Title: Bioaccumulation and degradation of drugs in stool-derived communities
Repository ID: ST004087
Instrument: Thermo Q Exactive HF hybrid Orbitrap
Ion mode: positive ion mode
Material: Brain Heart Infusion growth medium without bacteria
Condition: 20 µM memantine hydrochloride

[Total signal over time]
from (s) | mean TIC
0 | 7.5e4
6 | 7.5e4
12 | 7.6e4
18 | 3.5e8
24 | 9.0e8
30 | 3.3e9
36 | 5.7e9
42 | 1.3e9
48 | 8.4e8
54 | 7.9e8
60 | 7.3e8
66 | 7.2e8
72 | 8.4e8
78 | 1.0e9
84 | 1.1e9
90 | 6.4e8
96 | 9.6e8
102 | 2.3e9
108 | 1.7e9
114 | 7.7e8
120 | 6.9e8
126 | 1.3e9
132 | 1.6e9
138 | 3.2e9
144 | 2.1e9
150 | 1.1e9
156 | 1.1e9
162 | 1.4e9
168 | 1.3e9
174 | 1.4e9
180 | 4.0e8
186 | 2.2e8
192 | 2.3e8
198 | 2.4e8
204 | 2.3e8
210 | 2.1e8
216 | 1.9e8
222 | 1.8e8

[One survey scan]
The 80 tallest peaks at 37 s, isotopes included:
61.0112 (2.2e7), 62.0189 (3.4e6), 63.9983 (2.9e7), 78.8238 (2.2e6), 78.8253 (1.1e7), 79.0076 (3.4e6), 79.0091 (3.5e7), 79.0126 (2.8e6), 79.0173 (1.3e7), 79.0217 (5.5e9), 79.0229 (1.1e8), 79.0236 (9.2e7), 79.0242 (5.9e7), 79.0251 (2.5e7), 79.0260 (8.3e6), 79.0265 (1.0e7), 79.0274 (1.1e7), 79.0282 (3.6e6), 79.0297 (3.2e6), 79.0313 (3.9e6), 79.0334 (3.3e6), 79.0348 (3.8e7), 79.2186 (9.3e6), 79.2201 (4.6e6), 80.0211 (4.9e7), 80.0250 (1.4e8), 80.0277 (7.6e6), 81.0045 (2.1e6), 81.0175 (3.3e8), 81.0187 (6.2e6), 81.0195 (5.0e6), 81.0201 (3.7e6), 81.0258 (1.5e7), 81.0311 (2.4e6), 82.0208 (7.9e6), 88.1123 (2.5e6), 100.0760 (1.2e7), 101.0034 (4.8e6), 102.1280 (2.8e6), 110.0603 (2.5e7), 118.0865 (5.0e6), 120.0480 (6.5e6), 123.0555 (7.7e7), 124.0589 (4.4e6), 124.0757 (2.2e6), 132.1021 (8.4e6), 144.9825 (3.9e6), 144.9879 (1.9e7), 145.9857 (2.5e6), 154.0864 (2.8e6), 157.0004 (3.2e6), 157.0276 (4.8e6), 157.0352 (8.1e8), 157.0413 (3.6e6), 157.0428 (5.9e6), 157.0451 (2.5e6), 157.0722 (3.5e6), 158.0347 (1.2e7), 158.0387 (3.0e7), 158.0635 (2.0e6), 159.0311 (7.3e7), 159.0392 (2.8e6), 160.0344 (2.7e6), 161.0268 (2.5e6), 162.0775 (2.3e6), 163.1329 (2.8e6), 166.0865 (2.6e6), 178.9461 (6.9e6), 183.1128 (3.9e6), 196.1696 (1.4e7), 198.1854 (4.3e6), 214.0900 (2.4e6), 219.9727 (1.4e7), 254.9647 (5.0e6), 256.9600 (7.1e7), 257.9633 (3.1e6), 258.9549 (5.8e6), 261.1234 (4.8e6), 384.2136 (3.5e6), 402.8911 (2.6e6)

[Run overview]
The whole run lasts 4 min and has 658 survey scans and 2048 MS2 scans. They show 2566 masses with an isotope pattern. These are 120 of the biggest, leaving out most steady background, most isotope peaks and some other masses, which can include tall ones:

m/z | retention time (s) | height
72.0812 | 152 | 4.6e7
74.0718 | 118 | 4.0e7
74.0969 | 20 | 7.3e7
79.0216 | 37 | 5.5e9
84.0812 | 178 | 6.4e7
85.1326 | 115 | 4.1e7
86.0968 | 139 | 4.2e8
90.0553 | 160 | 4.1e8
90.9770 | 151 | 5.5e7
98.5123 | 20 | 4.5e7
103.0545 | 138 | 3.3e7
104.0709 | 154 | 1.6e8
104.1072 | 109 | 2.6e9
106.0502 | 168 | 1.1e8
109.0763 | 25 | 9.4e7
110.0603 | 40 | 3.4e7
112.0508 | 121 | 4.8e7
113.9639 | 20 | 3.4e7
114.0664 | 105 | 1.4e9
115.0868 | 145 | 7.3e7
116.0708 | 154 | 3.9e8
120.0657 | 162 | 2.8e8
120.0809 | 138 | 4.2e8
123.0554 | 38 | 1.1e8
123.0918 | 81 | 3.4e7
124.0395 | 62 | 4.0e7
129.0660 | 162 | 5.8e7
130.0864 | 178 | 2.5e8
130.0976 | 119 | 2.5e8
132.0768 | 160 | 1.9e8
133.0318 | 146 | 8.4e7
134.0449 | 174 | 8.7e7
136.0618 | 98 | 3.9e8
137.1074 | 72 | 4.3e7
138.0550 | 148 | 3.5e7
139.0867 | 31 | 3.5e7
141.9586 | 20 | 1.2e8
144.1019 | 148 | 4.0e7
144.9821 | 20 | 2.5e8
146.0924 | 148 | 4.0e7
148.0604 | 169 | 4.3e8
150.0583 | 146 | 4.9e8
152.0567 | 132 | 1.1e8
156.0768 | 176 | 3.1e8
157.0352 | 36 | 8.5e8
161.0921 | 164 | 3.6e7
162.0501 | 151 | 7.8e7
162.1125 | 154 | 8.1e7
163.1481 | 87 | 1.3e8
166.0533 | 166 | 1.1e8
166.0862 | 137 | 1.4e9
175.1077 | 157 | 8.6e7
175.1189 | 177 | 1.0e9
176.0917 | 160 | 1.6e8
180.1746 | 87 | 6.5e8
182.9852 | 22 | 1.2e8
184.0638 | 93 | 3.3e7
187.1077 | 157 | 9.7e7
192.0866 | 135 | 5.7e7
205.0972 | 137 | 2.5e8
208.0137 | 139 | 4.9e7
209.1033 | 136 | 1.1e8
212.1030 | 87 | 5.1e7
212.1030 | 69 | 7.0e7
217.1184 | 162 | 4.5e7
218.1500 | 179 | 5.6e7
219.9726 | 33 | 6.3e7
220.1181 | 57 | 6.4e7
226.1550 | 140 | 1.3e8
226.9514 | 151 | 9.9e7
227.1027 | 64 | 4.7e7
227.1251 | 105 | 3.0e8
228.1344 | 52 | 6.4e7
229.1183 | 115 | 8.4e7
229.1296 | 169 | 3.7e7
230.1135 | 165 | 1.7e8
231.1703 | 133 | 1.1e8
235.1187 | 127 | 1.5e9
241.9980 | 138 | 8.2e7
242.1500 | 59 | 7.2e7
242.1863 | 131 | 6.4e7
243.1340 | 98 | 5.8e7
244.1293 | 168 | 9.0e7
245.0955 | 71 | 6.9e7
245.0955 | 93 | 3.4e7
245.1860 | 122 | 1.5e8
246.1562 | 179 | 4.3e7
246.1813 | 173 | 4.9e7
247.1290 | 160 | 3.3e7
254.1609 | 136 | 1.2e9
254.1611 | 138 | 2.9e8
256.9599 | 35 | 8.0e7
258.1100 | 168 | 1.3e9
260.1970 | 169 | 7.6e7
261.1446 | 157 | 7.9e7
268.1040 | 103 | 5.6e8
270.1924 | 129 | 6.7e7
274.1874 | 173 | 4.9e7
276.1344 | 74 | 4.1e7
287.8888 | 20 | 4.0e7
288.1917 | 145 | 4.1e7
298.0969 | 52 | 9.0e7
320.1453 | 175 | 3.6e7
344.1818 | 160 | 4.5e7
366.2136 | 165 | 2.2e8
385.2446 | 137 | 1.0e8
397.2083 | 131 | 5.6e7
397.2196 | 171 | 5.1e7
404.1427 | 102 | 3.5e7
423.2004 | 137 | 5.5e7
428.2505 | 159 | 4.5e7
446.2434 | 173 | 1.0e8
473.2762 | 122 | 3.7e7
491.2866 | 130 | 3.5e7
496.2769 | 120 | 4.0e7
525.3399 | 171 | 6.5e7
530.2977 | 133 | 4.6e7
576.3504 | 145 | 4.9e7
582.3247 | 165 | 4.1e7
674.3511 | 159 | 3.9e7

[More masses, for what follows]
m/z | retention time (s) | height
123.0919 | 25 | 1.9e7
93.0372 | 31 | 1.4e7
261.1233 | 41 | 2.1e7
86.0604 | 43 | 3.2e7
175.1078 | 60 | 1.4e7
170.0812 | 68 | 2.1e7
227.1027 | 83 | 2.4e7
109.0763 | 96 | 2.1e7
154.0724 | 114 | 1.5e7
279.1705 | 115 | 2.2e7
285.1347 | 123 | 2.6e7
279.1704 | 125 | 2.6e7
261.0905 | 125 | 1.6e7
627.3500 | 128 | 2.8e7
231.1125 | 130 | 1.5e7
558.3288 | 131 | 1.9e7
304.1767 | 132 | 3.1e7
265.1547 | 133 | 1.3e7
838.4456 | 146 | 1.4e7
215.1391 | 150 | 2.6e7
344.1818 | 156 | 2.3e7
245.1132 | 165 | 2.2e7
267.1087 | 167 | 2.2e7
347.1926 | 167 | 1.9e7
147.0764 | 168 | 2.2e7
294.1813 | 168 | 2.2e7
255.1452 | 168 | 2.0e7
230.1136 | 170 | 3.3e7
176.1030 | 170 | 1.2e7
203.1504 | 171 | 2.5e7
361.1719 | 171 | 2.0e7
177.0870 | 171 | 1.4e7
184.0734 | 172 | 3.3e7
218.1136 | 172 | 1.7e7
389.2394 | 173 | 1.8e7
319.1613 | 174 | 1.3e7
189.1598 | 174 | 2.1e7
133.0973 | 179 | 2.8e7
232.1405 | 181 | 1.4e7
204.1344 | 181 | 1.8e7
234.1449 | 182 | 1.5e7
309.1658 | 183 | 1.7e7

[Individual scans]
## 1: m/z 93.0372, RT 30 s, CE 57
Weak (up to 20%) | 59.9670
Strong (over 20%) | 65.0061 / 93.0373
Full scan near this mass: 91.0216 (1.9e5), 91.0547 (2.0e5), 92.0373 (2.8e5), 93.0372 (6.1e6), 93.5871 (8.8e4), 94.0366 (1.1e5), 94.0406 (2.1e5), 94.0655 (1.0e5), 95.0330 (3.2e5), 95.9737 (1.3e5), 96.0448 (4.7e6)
Tentatively 1-methylsulfinylethane, CCS(C)=O (C3H8OS, [M+H]+).
Possible structures for C3H8OS [M+H]+ (probability):
- 1-methylsulfinylethane, CCS(C)=O: 0.51
- not listed: 0.49
Fragment ions:
- 65.0061: CH5OS+ loss of C2H4
- 93.0373: C3H9OS+ precursor

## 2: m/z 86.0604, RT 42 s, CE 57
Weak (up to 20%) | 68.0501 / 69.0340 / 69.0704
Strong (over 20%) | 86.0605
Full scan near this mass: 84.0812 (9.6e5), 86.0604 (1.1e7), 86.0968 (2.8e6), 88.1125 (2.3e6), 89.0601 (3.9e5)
[M+H]+ of C4H7NO; a weak lead is 2-Pyrrolidinone, OC1=NCCC1 or something close to it.
Possible structures (probability):
- 2-Pyrrolidinone, OC1=NCCC1 as [M+H]+: 0.44
- gamma-Aminobutyric acid, NCCCC(=O)O as [M+H-H2O]+: 0.05
- not listed: 0.51
Fragment ions:
- 68.0501: C4H6N+ loss of H2O
- 69.0340: C4H5O+ loss of NH3
- 86.0605: C4H8NO+ precursor

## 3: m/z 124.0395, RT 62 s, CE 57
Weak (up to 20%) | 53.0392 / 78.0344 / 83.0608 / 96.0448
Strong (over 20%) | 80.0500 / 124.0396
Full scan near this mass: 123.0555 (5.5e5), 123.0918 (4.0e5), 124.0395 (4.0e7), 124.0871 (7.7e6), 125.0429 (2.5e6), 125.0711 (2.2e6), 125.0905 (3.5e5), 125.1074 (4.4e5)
nicotinic acid, C6H5NO2, [M+H]+, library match (level 2). SMILES O=C(O)c1cccnc1 The spectrum does not separate it from Isonicotinic acid (O=C(O)c1ccncc1).
Fragment ions:
- 53.0392: C4H5+ loss of C2HNO2
- 78.0344: C5H4N+ loss of CH2O2
- 80.0500: C5H6N+ loss of CO2
- 96.0448: C5H6NO+ loss of CO
- 124.0396: C6H6NO2+ precursor

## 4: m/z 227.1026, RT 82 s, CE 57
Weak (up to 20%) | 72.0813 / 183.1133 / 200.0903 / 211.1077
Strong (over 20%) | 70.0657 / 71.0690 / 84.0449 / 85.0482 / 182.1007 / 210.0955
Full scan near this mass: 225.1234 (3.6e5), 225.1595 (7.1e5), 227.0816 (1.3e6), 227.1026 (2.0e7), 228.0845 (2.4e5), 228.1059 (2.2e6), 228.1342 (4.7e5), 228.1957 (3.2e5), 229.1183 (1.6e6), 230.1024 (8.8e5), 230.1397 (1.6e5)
[M+H]+ of C10H14N2O4; a weak lead is Cyclo(Pro-Glu), O=C(O)CCC1NC(=O)C2CCCN2C1=O or something close to it.

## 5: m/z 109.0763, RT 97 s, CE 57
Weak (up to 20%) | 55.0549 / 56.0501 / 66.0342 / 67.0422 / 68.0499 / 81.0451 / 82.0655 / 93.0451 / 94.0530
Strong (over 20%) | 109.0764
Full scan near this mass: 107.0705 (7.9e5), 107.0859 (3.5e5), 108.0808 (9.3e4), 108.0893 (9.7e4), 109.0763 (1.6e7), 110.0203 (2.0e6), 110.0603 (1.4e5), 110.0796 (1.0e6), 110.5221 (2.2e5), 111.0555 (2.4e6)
Putatively 2-Ethylpyrazine (C6H8N2, [M+H]+): CCc1cnccn1.
Fragment ions:
- 66.0342: C4H4N+ loss of C2H5N
- 68.0499: C4H6N+ loss of C2H3N
- 81.0451: C4H5N2+ loss of C2H4
- 82.0655: C5H8N+ loss of HCN
- 93.0451: C5H5N2+ loss of CH4
- 94.0530: C5H6N2+•
- 109.0764: C6H9N2+ precursor

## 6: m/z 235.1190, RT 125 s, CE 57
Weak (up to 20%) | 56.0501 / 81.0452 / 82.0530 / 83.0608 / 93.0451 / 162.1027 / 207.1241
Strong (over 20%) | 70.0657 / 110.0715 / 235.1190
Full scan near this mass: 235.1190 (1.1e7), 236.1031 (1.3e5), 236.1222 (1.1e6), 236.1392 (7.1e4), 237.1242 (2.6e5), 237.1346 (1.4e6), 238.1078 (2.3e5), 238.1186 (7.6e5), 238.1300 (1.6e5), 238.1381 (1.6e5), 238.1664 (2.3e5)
Putatively Cyclo(his-pro) (C11H14N4O2, [M+H]+): O=C1NC(Cc2cnc[nH]2)C(=O)N2CCCC12.
Fragment ions:
- 56.0501: C3H6N+
- 70.0657: C4H8N+ pyrrolinium (proline/pyrrolidine immonium)
- 81.0452: C4H5N2+ (*Cc1cnc[nH]1)
- 83.0608: C4H7N2+ (*Cc1cnc[nH]1)
- 93.0451: C5H5N2+
- 110.0715: C5H8N3+ histidine immonium
- 162.1027: C9H12N3+ loss of C2H3NO2
- 207.1241: C10H15N4O+ loss of CO
- 235.1190: C11H15N4O2+ precursor

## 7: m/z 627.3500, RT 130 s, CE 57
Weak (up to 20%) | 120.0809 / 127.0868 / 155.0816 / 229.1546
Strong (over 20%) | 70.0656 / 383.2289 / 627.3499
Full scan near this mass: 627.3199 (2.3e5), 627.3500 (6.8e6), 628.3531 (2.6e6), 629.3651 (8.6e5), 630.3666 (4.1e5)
[M+H]+ of C32H46N6O7; probably Isoleucine, L-prolyl-phenylalanyl-prolylglycyl-prolyl-, CCC(C)C(NC(=O)C1CCCN1C(=O)CNC(=O)C1CCCN1C(=O)C(Cc1ccccc1)NC(=O)C1CCCN1)C(=O)O or a near isomer.
Fragment ions:
- 70.0656: C4H8N+
- 120.0809: C8H10N+
- 127.0868: C6H11N2O+
- 155.0816: C7H11N2O2+
- 229.1546: C11H21N2O3+
- 383.2289: C18H31N4O5+
- 627.3499: C32H47N6O7+ precursor

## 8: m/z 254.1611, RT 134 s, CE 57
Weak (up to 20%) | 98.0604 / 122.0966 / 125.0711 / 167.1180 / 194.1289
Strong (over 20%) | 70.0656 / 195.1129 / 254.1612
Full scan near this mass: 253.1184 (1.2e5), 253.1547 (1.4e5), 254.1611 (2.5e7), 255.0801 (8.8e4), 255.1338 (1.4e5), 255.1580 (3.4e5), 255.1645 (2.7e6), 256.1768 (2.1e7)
[M+H]+ of C11H19N5O2; a weak lead is Verpacamide A, NC(N)=NCCCC1NC(=O)C2CCCN2C1=O or something close to it.
Fragment ions:
- 70.0656: C4H8N+
- 98.0604: C5H8NO+
- 122.0966: C8H12N+
- 125.0711: C6H9N2O+
- 167.1180: C9H15N2O+ loss of C2H5N3O
- 194.1289: C10H16N3O+ loss of CH4N2O
- 195.1129: C10H15N2O2+ loss of CH5N3
- 254.1612: C11H20N5O2+ precursor

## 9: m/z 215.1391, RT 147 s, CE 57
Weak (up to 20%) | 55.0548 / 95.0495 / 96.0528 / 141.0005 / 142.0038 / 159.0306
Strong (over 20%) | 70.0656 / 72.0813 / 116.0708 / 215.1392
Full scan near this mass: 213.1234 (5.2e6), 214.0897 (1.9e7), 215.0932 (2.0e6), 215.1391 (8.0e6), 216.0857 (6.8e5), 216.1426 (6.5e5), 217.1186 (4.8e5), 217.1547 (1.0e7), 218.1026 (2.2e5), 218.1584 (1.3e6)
Level 3: C10H18N2O3 | [M+H]+ | Valylproline or isomer | CC(C)C(N)C(=O)N1CCCC1C(=O)O.
Fragment ions:
- 55.0548: C4H7+
- 70.0656: C4H8N+
- 72.0813: C4H10N+
- 116.0708: C5H10NO2+ loss of C5H9NO
- 215.1392: C10H19N2O3+ precursor

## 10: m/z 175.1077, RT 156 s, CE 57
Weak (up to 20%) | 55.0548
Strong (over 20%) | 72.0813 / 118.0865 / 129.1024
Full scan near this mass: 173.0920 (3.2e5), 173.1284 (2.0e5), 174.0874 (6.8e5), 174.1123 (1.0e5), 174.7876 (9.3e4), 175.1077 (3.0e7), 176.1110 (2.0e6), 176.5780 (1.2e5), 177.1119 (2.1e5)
Neutral formula C7H14N2O3 ([M+H]+); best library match Gly-Val, SMILES NCC(O)=NC(C(=O)O)C(C)C.
Fragment ions:
- 55.0548: C4H7+
- 72.0813: C4H10N+ valine immonium
- 118.0865: C5H12NO2+ loss of C2H3NO
- 129.1024: C6H13N2O+ loss of CH2O2

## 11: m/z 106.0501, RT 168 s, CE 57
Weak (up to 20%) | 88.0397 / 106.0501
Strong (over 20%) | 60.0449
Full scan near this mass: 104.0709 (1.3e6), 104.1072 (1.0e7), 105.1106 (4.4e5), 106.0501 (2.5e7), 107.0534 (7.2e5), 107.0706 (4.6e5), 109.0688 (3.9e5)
C3H7NO3, seen as [M+H]+; assigned to SERINE, NC(CO)C(=O)O.
Possible structures for C3H7NO3 [M+H]+ (probability):
- SERINE, NC(CO)C(=O)O: 0.92
- not listed: 0.08
Fragment ions:
- 60.0449: C2H6NO+ loss of CH2O2
- 88.0397: C3H6NO2+ loss of H2O
- 106.0501: C3H8NO3+ precursor

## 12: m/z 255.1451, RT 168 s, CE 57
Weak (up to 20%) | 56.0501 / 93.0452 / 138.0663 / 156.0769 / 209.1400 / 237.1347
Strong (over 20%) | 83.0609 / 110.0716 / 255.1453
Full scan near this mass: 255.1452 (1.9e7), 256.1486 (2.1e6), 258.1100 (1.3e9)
Tentative: histidyl-dl-valine (C11H18N4O3, [M+H]+), CC(C)C(NC(=O)C(N)Cc1cnc[nH]1)C(=O)O, or a close isomer.
Fragment ions:
- 83.0609: C4H7N2+
- 93.0452: C5H5N2+
- 110.0716: C5H8N3+
- 138.0663: C6H8N3O+
- 156.0769: C6H10N3O2+ loss of C5H9NO
- 209.1400: C10H17N4O+ loss of CH2O2
- 237.1347: C11H17N4O2+ loss of H2O
- 255.1453: C11H19N4O3+ precursor

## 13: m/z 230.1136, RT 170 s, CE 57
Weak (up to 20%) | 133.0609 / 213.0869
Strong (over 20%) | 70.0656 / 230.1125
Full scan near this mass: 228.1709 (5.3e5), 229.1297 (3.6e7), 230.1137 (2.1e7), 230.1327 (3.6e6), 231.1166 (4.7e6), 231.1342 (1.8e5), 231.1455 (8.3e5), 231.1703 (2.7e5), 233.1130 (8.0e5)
[M+H]+ of C9H15N3O4; a weak lead is prolylasparagine, NC(=O)CC(NC(=O)C1CCCN1)C(=O)O or something close to it.
Fragment ions:
- 70.0656: C4H8N+
- 133.0609: C4H9N2O3+ loss of C5H7NO
- 213.0869: C9H13N2O4+ loss of NH3
- 230.1125: C9H16N3O4+ precursor

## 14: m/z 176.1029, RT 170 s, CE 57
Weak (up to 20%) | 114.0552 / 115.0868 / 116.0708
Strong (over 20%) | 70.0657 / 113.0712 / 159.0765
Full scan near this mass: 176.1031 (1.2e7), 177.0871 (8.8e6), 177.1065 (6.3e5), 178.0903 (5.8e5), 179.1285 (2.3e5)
[M+H]+ of Citrulline (C6H13N3O3); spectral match. NC(=O)NCCCC(N)C(=O)O Isomers are not excluded.
Fragment ions:
- 70.0657: C4H8N+
- 113.0712: C5H9N2O+ loss of CH5NO2
- 114.0552: C5H8NO2+ loss of CH6N2O
- 115.0868: C5H11N2O+ loss of CH3NO2
- 116.0708: C5H10NO2+ (*CCCC(N)C(=O)O)
- 159.0765: C6H11N2O3+ loss of NH3

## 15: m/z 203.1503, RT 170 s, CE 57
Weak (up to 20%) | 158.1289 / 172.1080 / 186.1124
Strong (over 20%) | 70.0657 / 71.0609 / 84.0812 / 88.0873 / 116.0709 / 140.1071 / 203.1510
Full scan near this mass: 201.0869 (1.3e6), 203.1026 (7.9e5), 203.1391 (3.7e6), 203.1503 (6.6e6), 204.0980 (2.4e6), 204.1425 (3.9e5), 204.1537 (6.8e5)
Formula C8H18N4O2, ion [M+H]+. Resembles Symmetric dimethylarginine (CN=C(NC)NCCCC(N)C(=O)O) but not peak for peak; possibly an isomer. Alternative with the same formula: N,N-dimethylarginine (CN(C)C(=N)NCCCC(N)C(=O)O).
Fragment ions:
- 70.0657: C4H8N+
- 71.0609: C3H7N2+
- 88.0873: C3H10N3+
- 116.0709: C5H10NO2+ loss of C3H9N3
- 158.1289: C7H16N3O+ loss of CH3NO
- 172.1080: C7H14N3O2+ loss of CH5N
- 203.1510: C8H19N4O2+ precursor

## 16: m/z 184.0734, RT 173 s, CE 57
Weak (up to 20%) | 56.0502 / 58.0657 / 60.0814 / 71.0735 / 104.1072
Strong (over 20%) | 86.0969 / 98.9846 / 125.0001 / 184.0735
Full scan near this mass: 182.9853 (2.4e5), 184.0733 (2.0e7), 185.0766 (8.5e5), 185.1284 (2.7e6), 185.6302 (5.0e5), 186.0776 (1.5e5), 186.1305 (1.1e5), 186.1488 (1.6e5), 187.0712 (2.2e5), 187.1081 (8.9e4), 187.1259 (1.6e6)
Phosphocholine, C5H15NO4P, [M]+, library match (level 2). SMILES OP(=O)(O)OCC[N+](C)(C)C.
Fragment ions:
- 56.0502: C3H6N+
- 58.0657: C3H8N+ dimethyliminium
- 60.0814: C3H10N+ protonated trimethylamine
- 86.0969: C5H12N+ loss of H3PO4
- 98.9846: H4O4P+ loss of C5H11N
- 104.1072: C5H14NO+ choline
- 125.0001: C2H6O4P+ loss of C3H9N
- 184.0735: C5H15NO4P+ precursor

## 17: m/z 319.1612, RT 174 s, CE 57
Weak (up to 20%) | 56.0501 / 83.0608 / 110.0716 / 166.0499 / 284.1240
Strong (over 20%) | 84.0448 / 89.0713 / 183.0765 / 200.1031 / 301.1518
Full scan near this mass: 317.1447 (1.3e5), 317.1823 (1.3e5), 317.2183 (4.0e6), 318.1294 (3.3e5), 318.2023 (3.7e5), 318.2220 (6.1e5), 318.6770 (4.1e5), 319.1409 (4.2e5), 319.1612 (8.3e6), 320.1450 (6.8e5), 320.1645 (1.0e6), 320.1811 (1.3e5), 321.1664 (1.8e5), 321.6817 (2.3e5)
[M+H]+ of C12H22N4O6; a weak lead is Ala-Gln-Thr, CC(N)C(=O)NC(CCC(N)=O)C(=O)NC(C(=O)O)C(C)O or something close to it.
Possible structures for C12H22N4O6 [M+H]+ (probability):
- Ala-Gln-Thr, CC(N)C(=O)NC(CCC(N)=O)C(=O)NC(C(=O)O)C(C)O: 0.37
- not listed: 0.63
Fragment ions:
- 56.0501: C3H6N+
- 83.0608: C4H7N2+
- 84.0448: C4H6NO+
- 89.0713: C3H9N2O+
- 110.0716: C5H8N3+
- 166.0499: C8H8NO3+
- 183.0765: C8H11N2O3+
- 200.1031: C8H14N3O3+
- 284.1240: C12H18N3O5+ loss of H2O + NH3
- 301.1518: C12H21N4O5+ loss of H2O

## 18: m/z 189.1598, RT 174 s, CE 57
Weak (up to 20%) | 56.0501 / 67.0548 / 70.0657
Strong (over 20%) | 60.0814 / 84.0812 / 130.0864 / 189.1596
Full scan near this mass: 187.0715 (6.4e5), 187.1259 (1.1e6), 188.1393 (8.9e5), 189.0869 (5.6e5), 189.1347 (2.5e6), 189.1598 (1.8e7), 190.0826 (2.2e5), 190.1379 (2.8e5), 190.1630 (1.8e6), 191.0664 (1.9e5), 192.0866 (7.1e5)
C9H20N2O2, seen as [M+H]+. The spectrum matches Nepsilon,nepsilon,nepsilon-trimethyllysine, C[N+](C)(C)CCCCC(N)C(=O)[O-] (MSI level 2).
Fragment ions:
- 56.0501: C3H6N+
- 60.0814: C3H10N+ protonated trimethylamine
- 67.0548: C5H7+
- 84.0812: C5H10N+
- 130.0864: C6H12NO2+ loss of C3H9N
- 189.1596: C9H21N2O2+ precursor

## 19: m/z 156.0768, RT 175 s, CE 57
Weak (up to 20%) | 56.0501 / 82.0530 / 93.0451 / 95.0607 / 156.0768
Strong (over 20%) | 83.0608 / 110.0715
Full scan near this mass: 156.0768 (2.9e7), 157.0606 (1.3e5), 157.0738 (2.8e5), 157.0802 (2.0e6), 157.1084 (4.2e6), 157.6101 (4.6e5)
C6H9N3O2, seen as [M+H]+. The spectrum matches histidine, NC(Cc1cnc[nH]1)C(=O)O (MSI level 2).
Fragment ions:
- 56.0501: C3H6N+
- 83.0608: C4H7N2+ (*Cc1cnc[nH]1)
- 93.0451: C5H5N2+ loss of CH5NO2
- 95.0607: C5H7N2+ loss of CH3NO2
- 110.0715: C5H8N3+ histidine immonium
- 156.0768: C6H10N3O2+ precursor

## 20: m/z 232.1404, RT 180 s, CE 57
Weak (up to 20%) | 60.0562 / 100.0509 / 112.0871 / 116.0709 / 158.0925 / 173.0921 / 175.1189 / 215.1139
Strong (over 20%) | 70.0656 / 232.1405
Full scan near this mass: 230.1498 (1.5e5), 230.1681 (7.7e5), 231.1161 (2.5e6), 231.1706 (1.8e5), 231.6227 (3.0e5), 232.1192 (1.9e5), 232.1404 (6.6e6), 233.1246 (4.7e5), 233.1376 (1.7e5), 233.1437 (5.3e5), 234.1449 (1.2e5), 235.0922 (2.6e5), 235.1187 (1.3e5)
[M+H]+ of C8H17N5O3; a weak lead is Gly-Arg, N=C(N)NCCCC(NC(=O)CN)C(=O)O or something close to it.
Fragment ions:
- 70.0656: C4H8N+
- 100.0509: C3H6N3O+
- 112.0871: C5H10N3+
- 116.0709: C5H10NO2+
- 158.0925: C6H12N3O2+ loss of C2H6N2O
- 173.0921: C7H13N2O3+ loss of CH5N3
- 175.1189: C6H15N4O2+ loss of C2H3NO
- 215.1139: C8H15N4O3+ loss of NH3
- 232.1405: C8H18N5O3+ precursor

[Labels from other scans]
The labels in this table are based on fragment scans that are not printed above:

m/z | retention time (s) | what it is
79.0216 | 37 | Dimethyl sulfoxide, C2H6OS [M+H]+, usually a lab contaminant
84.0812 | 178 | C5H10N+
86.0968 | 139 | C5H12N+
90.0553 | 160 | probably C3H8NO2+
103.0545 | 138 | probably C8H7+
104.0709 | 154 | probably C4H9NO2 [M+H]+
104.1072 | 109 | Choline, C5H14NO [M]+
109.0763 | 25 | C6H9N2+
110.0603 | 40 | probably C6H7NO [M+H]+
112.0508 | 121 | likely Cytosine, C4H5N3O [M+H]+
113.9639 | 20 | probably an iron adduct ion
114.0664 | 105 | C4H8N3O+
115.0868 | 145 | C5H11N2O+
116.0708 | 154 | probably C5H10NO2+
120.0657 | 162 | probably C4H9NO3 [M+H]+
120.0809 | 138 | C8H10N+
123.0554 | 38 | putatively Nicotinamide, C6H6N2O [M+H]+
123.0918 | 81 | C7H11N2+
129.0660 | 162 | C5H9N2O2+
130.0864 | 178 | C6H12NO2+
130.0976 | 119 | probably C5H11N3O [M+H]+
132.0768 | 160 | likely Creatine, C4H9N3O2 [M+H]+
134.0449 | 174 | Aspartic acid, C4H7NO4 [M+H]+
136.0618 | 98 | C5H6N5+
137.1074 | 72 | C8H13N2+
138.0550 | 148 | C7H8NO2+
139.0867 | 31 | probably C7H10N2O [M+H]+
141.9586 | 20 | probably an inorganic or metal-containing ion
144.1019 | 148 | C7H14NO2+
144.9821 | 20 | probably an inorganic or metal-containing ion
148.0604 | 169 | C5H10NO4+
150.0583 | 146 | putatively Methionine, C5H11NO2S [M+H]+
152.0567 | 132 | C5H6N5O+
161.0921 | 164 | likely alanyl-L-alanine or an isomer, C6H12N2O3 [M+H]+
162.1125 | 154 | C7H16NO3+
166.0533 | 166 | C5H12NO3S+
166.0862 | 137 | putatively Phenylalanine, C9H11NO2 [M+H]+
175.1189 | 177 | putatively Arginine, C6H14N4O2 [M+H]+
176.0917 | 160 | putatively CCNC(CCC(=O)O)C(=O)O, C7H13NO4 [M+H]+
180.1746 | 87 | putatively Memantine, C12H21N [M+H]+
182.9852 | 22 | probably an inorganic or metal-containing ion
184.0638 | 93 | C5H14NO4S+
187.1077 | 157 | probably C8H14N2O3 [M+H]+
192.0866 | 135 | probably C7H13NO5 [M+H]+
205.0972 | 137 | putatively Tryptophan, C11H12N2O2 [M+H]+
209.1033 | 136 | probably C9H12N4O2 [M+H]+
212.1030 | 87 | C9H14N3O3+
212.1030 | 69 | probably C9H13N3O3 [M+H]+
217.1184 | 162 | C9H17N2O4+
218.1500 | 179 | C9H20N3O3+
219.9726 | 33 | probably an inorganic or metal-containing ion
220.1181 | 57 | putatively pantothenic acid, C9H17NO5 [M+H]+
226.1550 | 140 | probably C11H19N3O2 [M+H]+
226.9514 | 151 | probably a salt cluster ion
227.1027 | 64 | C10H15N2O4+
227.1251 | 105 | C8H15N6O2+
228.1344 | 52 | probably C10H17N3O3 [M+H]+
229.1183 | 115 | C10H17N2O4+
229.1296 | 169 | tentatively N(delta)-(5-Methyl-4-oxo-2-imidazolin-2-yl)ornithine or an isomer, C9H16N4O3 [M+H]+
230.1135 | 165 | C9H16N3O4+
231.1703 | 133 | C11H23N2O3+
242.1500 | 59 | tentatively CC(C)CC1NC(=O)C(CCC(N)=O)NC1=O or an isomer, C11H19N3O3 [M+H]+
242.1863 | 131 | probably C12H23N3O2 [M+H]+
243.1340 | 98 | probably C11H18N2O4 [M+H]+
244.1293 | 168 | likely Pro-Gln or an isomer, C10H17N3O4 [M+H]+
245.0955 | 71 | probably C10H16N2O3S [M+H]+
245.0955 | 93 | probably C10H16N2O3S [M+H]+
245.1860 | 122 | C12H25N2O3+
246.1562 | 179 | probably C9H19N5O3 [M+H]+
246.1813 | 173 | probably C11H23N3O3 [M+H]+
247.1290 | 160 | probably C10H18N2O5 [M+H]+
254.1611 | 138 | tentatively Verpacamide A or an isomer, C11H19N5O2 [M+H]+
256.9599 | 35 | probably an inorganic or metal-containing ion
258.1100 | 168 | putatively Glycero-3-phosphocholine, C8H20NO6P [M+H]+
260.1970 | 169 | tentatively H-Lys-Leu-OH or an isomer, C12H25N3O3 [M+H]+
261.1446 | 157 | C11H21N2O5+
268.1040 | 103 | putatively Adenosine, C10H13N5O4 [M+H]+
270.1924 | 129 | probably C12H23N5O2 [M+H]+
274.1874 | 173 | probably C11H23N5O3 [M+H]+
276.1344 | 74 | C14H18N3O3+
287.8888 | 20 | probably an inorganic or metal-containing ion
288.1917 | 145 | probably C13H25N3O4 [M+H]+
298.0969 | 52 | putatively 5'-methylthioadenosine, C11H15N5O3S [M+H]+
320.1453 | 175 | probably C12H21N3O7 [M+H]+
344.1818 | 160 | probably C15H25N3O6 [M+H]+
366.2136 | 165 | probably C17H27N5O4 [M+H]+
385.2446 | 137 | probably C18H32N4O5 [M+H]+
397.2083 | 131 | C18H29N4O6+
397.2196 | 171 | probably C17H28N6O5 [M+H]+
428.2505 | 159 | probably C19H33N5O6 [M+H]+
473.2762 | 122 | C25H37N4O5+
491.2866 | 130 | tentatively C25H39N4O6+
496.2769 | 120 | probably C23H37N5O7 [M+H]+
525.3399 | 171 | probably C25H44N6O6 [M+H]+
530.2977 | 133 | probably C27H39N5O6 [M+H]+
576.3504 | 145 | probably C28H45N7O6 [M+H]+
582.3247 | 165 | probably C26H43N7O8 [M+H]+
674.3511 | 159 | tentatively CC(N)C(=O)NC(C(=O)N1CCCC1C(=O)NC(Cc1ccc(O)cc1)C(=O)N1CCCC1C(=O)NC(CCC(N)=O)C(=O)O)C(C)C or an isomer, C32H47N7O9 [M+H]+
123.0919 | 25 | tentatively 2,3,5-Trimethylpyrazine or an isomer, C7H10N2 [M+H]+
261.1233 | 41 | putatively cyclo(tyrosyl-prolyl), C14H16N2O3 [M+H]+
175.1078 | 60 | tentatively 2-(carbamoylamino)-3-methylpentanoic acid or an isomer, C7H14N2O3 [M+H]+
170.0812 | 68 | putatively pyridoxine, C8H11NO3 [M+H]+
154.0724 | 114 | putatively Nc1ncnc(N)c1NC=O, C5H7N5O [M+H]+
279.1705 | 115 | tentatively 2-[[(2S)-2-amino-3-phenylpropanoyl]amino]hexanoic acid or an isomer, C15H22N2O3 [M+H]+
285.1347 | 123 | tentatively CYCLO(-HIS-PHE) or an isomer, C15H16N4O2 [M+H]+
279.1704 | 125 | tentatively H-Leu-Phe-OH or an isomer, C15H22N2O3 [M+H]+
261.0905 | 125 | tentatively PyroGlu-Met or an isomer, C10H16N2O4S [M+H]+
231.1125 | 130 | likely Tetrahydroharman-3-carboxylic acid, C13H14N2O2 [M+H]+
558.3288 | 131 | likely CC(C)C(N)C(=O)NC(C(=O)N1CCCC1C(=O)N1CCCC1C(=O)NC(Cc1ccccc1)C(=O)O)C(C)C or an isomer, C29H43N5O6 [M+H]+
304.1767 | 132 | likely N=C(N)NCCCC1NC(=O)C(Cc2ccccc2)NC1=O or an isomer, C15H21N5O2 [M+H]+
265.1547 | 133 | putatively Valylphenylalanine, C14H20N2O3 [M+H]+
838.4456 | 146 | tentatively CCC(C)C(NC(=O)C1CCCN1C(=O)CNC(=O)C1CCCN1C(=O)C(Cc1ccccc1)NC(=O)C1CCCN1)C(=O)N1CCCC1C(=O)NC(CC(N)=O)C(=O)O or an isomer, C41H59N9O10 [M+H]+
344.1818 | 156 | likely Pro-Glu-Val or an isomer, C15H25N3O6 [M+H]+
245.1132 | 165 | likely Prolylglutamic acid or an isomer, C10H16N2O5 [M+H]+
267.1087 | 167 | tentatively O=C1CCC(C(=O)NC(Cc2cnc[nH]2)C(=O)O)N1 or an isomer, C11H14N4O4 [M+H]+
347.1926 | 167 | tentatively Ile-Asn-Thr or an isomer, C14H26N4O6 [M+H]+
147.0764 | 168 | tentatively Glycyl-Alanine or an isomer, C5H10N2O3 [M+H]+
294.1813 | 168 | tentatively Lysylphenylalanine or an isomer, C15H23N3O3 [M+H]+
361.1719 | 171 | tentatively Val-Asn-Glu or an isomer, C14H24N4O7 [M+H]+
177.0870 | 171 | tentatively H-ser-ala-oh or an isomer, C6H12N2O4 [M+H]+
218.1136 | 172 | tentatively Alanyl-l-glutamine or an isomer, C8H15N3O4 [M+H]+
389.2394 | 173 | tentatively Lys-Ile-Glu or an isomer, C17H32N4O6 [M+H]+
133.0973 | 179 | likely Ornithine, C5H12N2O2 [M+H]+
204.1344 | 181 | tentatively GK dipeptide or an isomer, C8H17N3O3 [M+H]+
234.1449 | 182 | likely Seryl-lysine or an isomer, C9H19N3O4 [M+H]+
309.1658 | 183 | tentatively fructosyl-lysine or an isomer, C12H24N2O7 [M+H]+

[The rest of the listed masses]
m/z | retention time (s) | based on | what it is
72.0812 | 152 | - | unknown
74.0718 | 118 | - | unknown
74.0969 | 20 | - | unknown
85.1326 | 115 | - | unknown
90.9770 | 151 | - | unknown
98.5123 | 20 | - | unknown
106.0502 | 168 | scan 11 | SERINE, C3H7NO3 [M+H]+
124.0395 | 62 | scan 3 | putatively nicotinic acid or an isomer, C6H5NO2 [M+H]+
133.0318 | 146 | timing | probably [M+H-NH3]+ of the molecule that gives 150.0583 (putatively Methionine)
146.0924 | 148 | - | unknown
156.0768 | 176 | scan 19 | putatively histidine, C6H9N3O2 [M+H]+
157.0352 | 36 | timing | probably [2M+H]+ of the molecule that gives 79.0216 (Dimethyl sulfoxide), usually a lab contaminant
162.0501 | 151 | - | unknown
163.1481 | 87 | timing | probably [M+H-NH3]+ of the molecule that gives 180.1746 (putatively Memantine)
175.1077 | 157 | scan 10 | putatively Gly-Val, C7H14N2O3 [M+H]+
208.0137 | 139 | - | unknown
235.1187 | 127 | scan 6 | putatively Cyclo(his-pro), C11H14N4O2 [M+H]+
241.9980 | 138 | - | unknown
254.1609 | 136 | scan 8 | tentatively Verpacamide A or an isomer, C11H19N5O2 [M+H]+
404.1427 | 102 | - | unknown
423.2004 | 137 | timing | probably [M+K]+ of the molecule that gives 385.2446 (C18H32N4O5)
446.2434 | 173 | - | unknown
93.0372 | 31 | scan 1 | tentatively 1-methylsulfinylethane, C3H8OS [M+H]+
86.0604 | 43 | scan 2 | tentatively 2-Pyrrolidinone or an isomer, C4H7NO [M+H]+
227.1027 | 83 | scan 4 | tentatively Cyclo(Pro-Glu) or an isomer, C10H14N2O4 [M+H]+
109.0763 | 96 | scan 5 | putatively 2-Ethylpyrazine, C6H8N2 [M+H]+
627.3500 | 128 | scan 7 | likely Isoleucine, L-prolyl-phenylalanyl-prolylglycyl-prolyl- or an isomer, C32H46N6O7 [M+H]+
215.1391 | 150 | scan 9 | tentatively Valylproline or an isomer, C10H18N2O3 [M+H]+
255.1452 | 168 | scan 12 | tentatively histidyl-dl-valine or an isomer, C11H18N4O3 [M+H]+
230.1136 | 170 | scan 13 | tentatively prolylasparagine or an isomer, C9H15N3O4 [M+H]+
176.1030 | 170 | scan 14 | putatively Citrulline, C6H13N3O3 [M+H]+
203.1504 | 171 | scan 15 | tentatively Symmetric dimethylarginine or an isomer, C8H18N4O2 [M+H]+
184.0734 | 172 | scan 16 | putatively Phosphocholine, C5H15NO4P [M]+
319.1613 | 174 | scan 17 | tentatively Ala-Gln-Thr or an isomer, C12H22N4O6 [M+H]+
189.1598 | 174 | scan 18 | putatively Nepsilon,nepsilon,nepsilon-trimethyllysine, C9H20N2O2 [M+H]+
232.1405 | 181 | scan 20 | tentatively Gly-Arg or an isomer, C8H17N5O3 [M+H]+

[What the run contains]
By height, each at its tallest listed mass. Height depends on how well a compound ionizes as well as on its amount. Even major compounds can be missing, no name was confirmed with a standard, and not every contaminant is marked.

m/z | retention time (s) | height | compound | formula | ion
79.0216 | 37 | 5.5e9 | Dimethyl sulfoxide, usually a lab contaminant | C2H6OS | [M+H]+
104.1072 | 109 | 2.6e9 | Choline | C5H14NO | [M]+
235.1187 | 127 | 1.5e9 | putatively Cyclo(his-pro) | C11H14N4O2 | [M+H]+
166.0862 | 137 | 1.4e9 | putatively Phenylalanine | C9H11NO2 | [M+H]+
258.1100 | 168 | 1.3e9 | putatively Glycero-3-phosphocholine | C8H20NO6P | [M+H]+
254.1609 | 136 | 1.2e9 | tentatively Verpacamide A or an isomer | C11H19N5O2 | [M+H]+
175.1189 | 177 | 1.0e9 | putatively Arginine | C6H14N4O2 | [M+H]+
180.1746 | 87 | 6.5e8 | putatively Memantine | C12H21N | [M+H]+
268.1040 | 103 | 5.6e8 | putatively Adenosine | C10H13N5O4 | [M+H]+
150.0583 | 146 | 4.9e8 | putatively Methionine | C5H11NO2S | [M+H]+
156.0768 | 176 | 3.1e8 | putatively histidine | C6H9N3O2 | [M+H]+
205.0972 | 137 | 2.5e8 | putatively Tryptophan | C11H12N2O2 | [M+H]+
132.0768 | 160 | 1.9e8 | likely Creatine | C4H9N3O2 | [M+H]+
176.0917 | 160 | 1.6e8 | putatively CCNC(CCC(=O)O)C(=O)O | C7H13NO4 | [M+H]+
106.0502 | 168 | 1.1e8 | SERINE | C3H7NO3 | [M+H]+
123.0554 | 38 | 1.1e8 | putatively Nicotinamide | C6H6N2O | [M+H]+
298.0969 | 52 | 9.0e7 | putatively 5'-methylthioadenosine | C11H15N5O3S | [M+H]+
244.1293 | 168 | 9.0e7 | likely Pro-Gln or an isomer | C10H17N3O4 | [M+H]+
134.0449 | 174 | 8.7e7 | Aspartic acid | C4H7NO4 | [M+H]+
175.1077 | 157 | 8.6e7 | putatively Gly-Val | C7H14N2O3 | [M+H]+
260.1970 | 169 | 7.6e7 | tentatively H-Lys-Leu-OH or an isomer | C12H25N3O3 | [M+H]+
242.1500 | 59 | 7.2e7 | tentatively CC(C)CC1NC(=O)C(CCC(N)=O)NC1=O or an isomer | C11H19N3O3 | [M+H]+
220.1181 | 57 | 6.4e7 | putatively pantothenic acid | C9H17NO5 | [M+H]+
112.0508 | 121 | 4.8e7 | likely Cytosine | C4H5N3O | [M+H]+
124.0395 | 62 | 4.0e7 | putatively nicotinic acid or an isomer | C6H5NO2 | [M+H]+
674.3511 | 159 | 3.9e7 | tentatively CC(N)C(=O)NC(C(=O)N1CCCC1C(=O)NC(Cc1ccc(O)cc1)C(=O)N1CCCC1C(=O)NC(CCC(N)=O)C(=O)O)C(C)C or an isomer | C32H47N7O9 | [M+H]+
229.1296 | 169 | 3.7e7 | tentatively N(delta)-(5-Methyl-4-oxo-2-imidazolin-2-yl)ornithine or an isomer | C9H16N4O3 | [M+H]+
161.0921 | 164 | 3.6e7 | likely alanyl-L-alanine or an isomer | C6H12N2O3 | [M+H]+
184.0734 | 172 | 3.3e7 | putatively Phosphocholine | C5H15NO4P | [M]+
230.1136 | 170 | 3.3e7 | tentatively prolylasparagine or an isomer | C9H15N3O4 | [M+H]+
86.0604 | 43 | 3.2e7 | tentatively 2-Pyrrolidinone or an isomer | C4H7NO | [M+H]+
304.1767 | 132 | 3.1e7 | likely N=C(N)NCCCC1NC(=O)C(Cc2ccccc2)NC1=O or an isomer | C15H21N5O2 | [M+H]+
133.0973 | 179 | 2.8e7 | likely Ornithine | C5H12N2O2 | [M+H]+
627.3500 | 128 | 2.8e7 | likely Isoleucine, L-prolyl-phenylalanyl-prolylglycyl-prolyl- or an isomer | C32H46N6O7 | [M+H]+
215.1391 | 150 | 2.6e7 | tentatively Valylproline or an isomer | C10H18N2O3 | [M+H]+
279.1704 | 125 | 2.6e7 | tentatively H-Leu-Phe-OH or an isomer | C15H22N2O3 | [M+H]+
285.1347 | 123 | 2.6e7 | tentatively CYCLO(-HIS-PHE) or an isomer | C15H16N4O2 | [M+H]+
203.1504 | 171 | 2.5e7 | tentatively Symmetric dimethylarginine or an isomer | C8H18N4O2 | [M+H]+
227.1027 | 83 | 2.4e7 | tentatively Cyclo(Pro-Glu) or an isomer | C10H14N2O4 | [M+H]+
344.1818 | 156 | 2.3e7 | likely Pro-Glu-Val or an isomer | C15H25N3O6 | [M+H]+
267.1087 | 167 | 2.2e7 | tentatively O=C1CCC(C(=O)NC(Cc2cnc[nH]2)C(=O)O)N1 or an isomer | C11H14N4O4 | [M+H]+
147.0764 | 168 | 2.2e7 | tentatively Glycyl-Alanine or an isomer | C5H10N2O3 | [M+H]+
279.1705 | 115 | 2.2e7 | tentatively 2-[[(2S)-2-amino-3-phenylpropanoyl]amino]hexanoic acid or an isomer | C15H22N2O3 | [M+H]+
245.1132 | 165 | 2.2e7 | likely Prolylglutamic acid or an isomer | C10H16N2O5 | [M+H]+
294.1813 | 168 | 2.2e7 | tentatively Lysylphenylalanine or an isomer | C15H23N3O3 | [M+H]+
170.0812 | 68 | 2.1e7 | putatively pyridoxine | C8H11NO3 | [M+H]+
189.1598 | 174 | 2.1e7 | putatively Nepsilon,nepsilon,nepsilon-trimethyllysine | C9H20N2O2 | [M+H]+
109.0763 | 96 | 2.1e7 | putatively 2-Ethylpyrazine | C6H8N2 | [M+H]+
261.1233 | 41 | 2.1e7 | putatively cyclo(tyrosyl-prolyl) | C14H16N2O3 | [M+H]+
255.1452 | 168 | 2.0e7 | tentatively histidyl-dl-valine or an isomer | C11H18N4O3 | [M+H]+
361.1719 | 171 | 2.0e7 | tentatively Val-Asn-Glu or an isomer | C14H24N4O7 | [M+H]+
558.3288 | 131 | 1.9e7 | likely CC(C)C(N)C(=O)NC(C(=O)N1CCCC1C(=O)N1CCCC1C(=O)NC(Cc1ccccc1)C(=O)O)C(C)C or an isomer | C29H43N5O6 | [M+H]+
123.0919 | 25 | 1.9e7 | tentatively 2,3,5-Trimethylpyrazine or an isomer | C7H10N2 | [M+H]+
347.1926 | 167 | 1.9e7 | tentatively Ile-Asn-Thr or an isomer | C14H26N4O6 | [M+H]+
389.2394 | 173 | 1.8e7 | tentatively Lys-Ile-Glu or an isomer | C17H32N4O6 | [M+H]+
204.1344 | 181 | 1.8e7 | tentatively GK dipeptide or an isomer | C8H17N3O3 | [M+H]+
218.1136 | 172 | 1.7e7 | tentatively Alanyl-l-glutamine or an isomer | C8H15N3O4 | [M+H]+
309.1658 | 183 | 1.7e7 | tentatively fructosyl-lysine or an isomer | C12H24N2O7 | [M+H]+
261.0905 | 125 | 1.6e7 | tentatively PyroGlu-Met or an isomer | C10H16N2O4S | [M+H]+
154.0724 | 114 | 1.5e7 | putatively Nc1ncnc(N)c1NC=O | C5H7N5O | [M+H]+
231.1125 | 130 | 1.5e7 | likely Tetrahydroharman-3-carboxylic acid | C13H14N2O2 | [M+H]+
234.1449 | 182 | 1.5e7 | likely Seryl-lysine or an isomer | C9H19N3O4 | [M+H]+
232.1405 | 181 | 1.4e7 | tentatively Gly-Arg or an isomer | C8H17N5O3 | [M+H]+
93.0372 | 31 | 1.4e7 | tentatively 1-methylsulfinylethane | C3H8OS | [M+H]+
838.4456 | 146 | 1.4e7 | tentatively CCC(C)C(NC(=O)C1CCCN1C(=O)CNC(=O)C1CCCN1C(=O)C(Cc1ccccc1)NC(=O)C1CCCN1)C(=O)N1CCCC1C(=O)NC(CC(N)=O)C(=O)O or an isomer | C41H59N9O10 | [M+H]+
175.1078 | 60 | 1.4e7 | tentatively 2-(carbamoylamino)-3-methylpentanoic acid or an isomer | C7H14N2O3 | [M+H]+
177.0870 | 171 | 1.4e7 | tentatively H-ser-ala-oh or an isomer | C6H12N2O4 | [M+H]+
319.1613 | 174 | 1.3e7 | tentatively Ala-Gln-Thr or an isomer | C12H22N4O6 | [M+H]+
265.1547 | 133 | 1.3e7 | putatively Valylphenylalanine | C14H20N2O3 | [M+H]+
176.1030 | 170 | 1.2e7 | putatively Citrulline | C6H13N3O3 | [M+H]+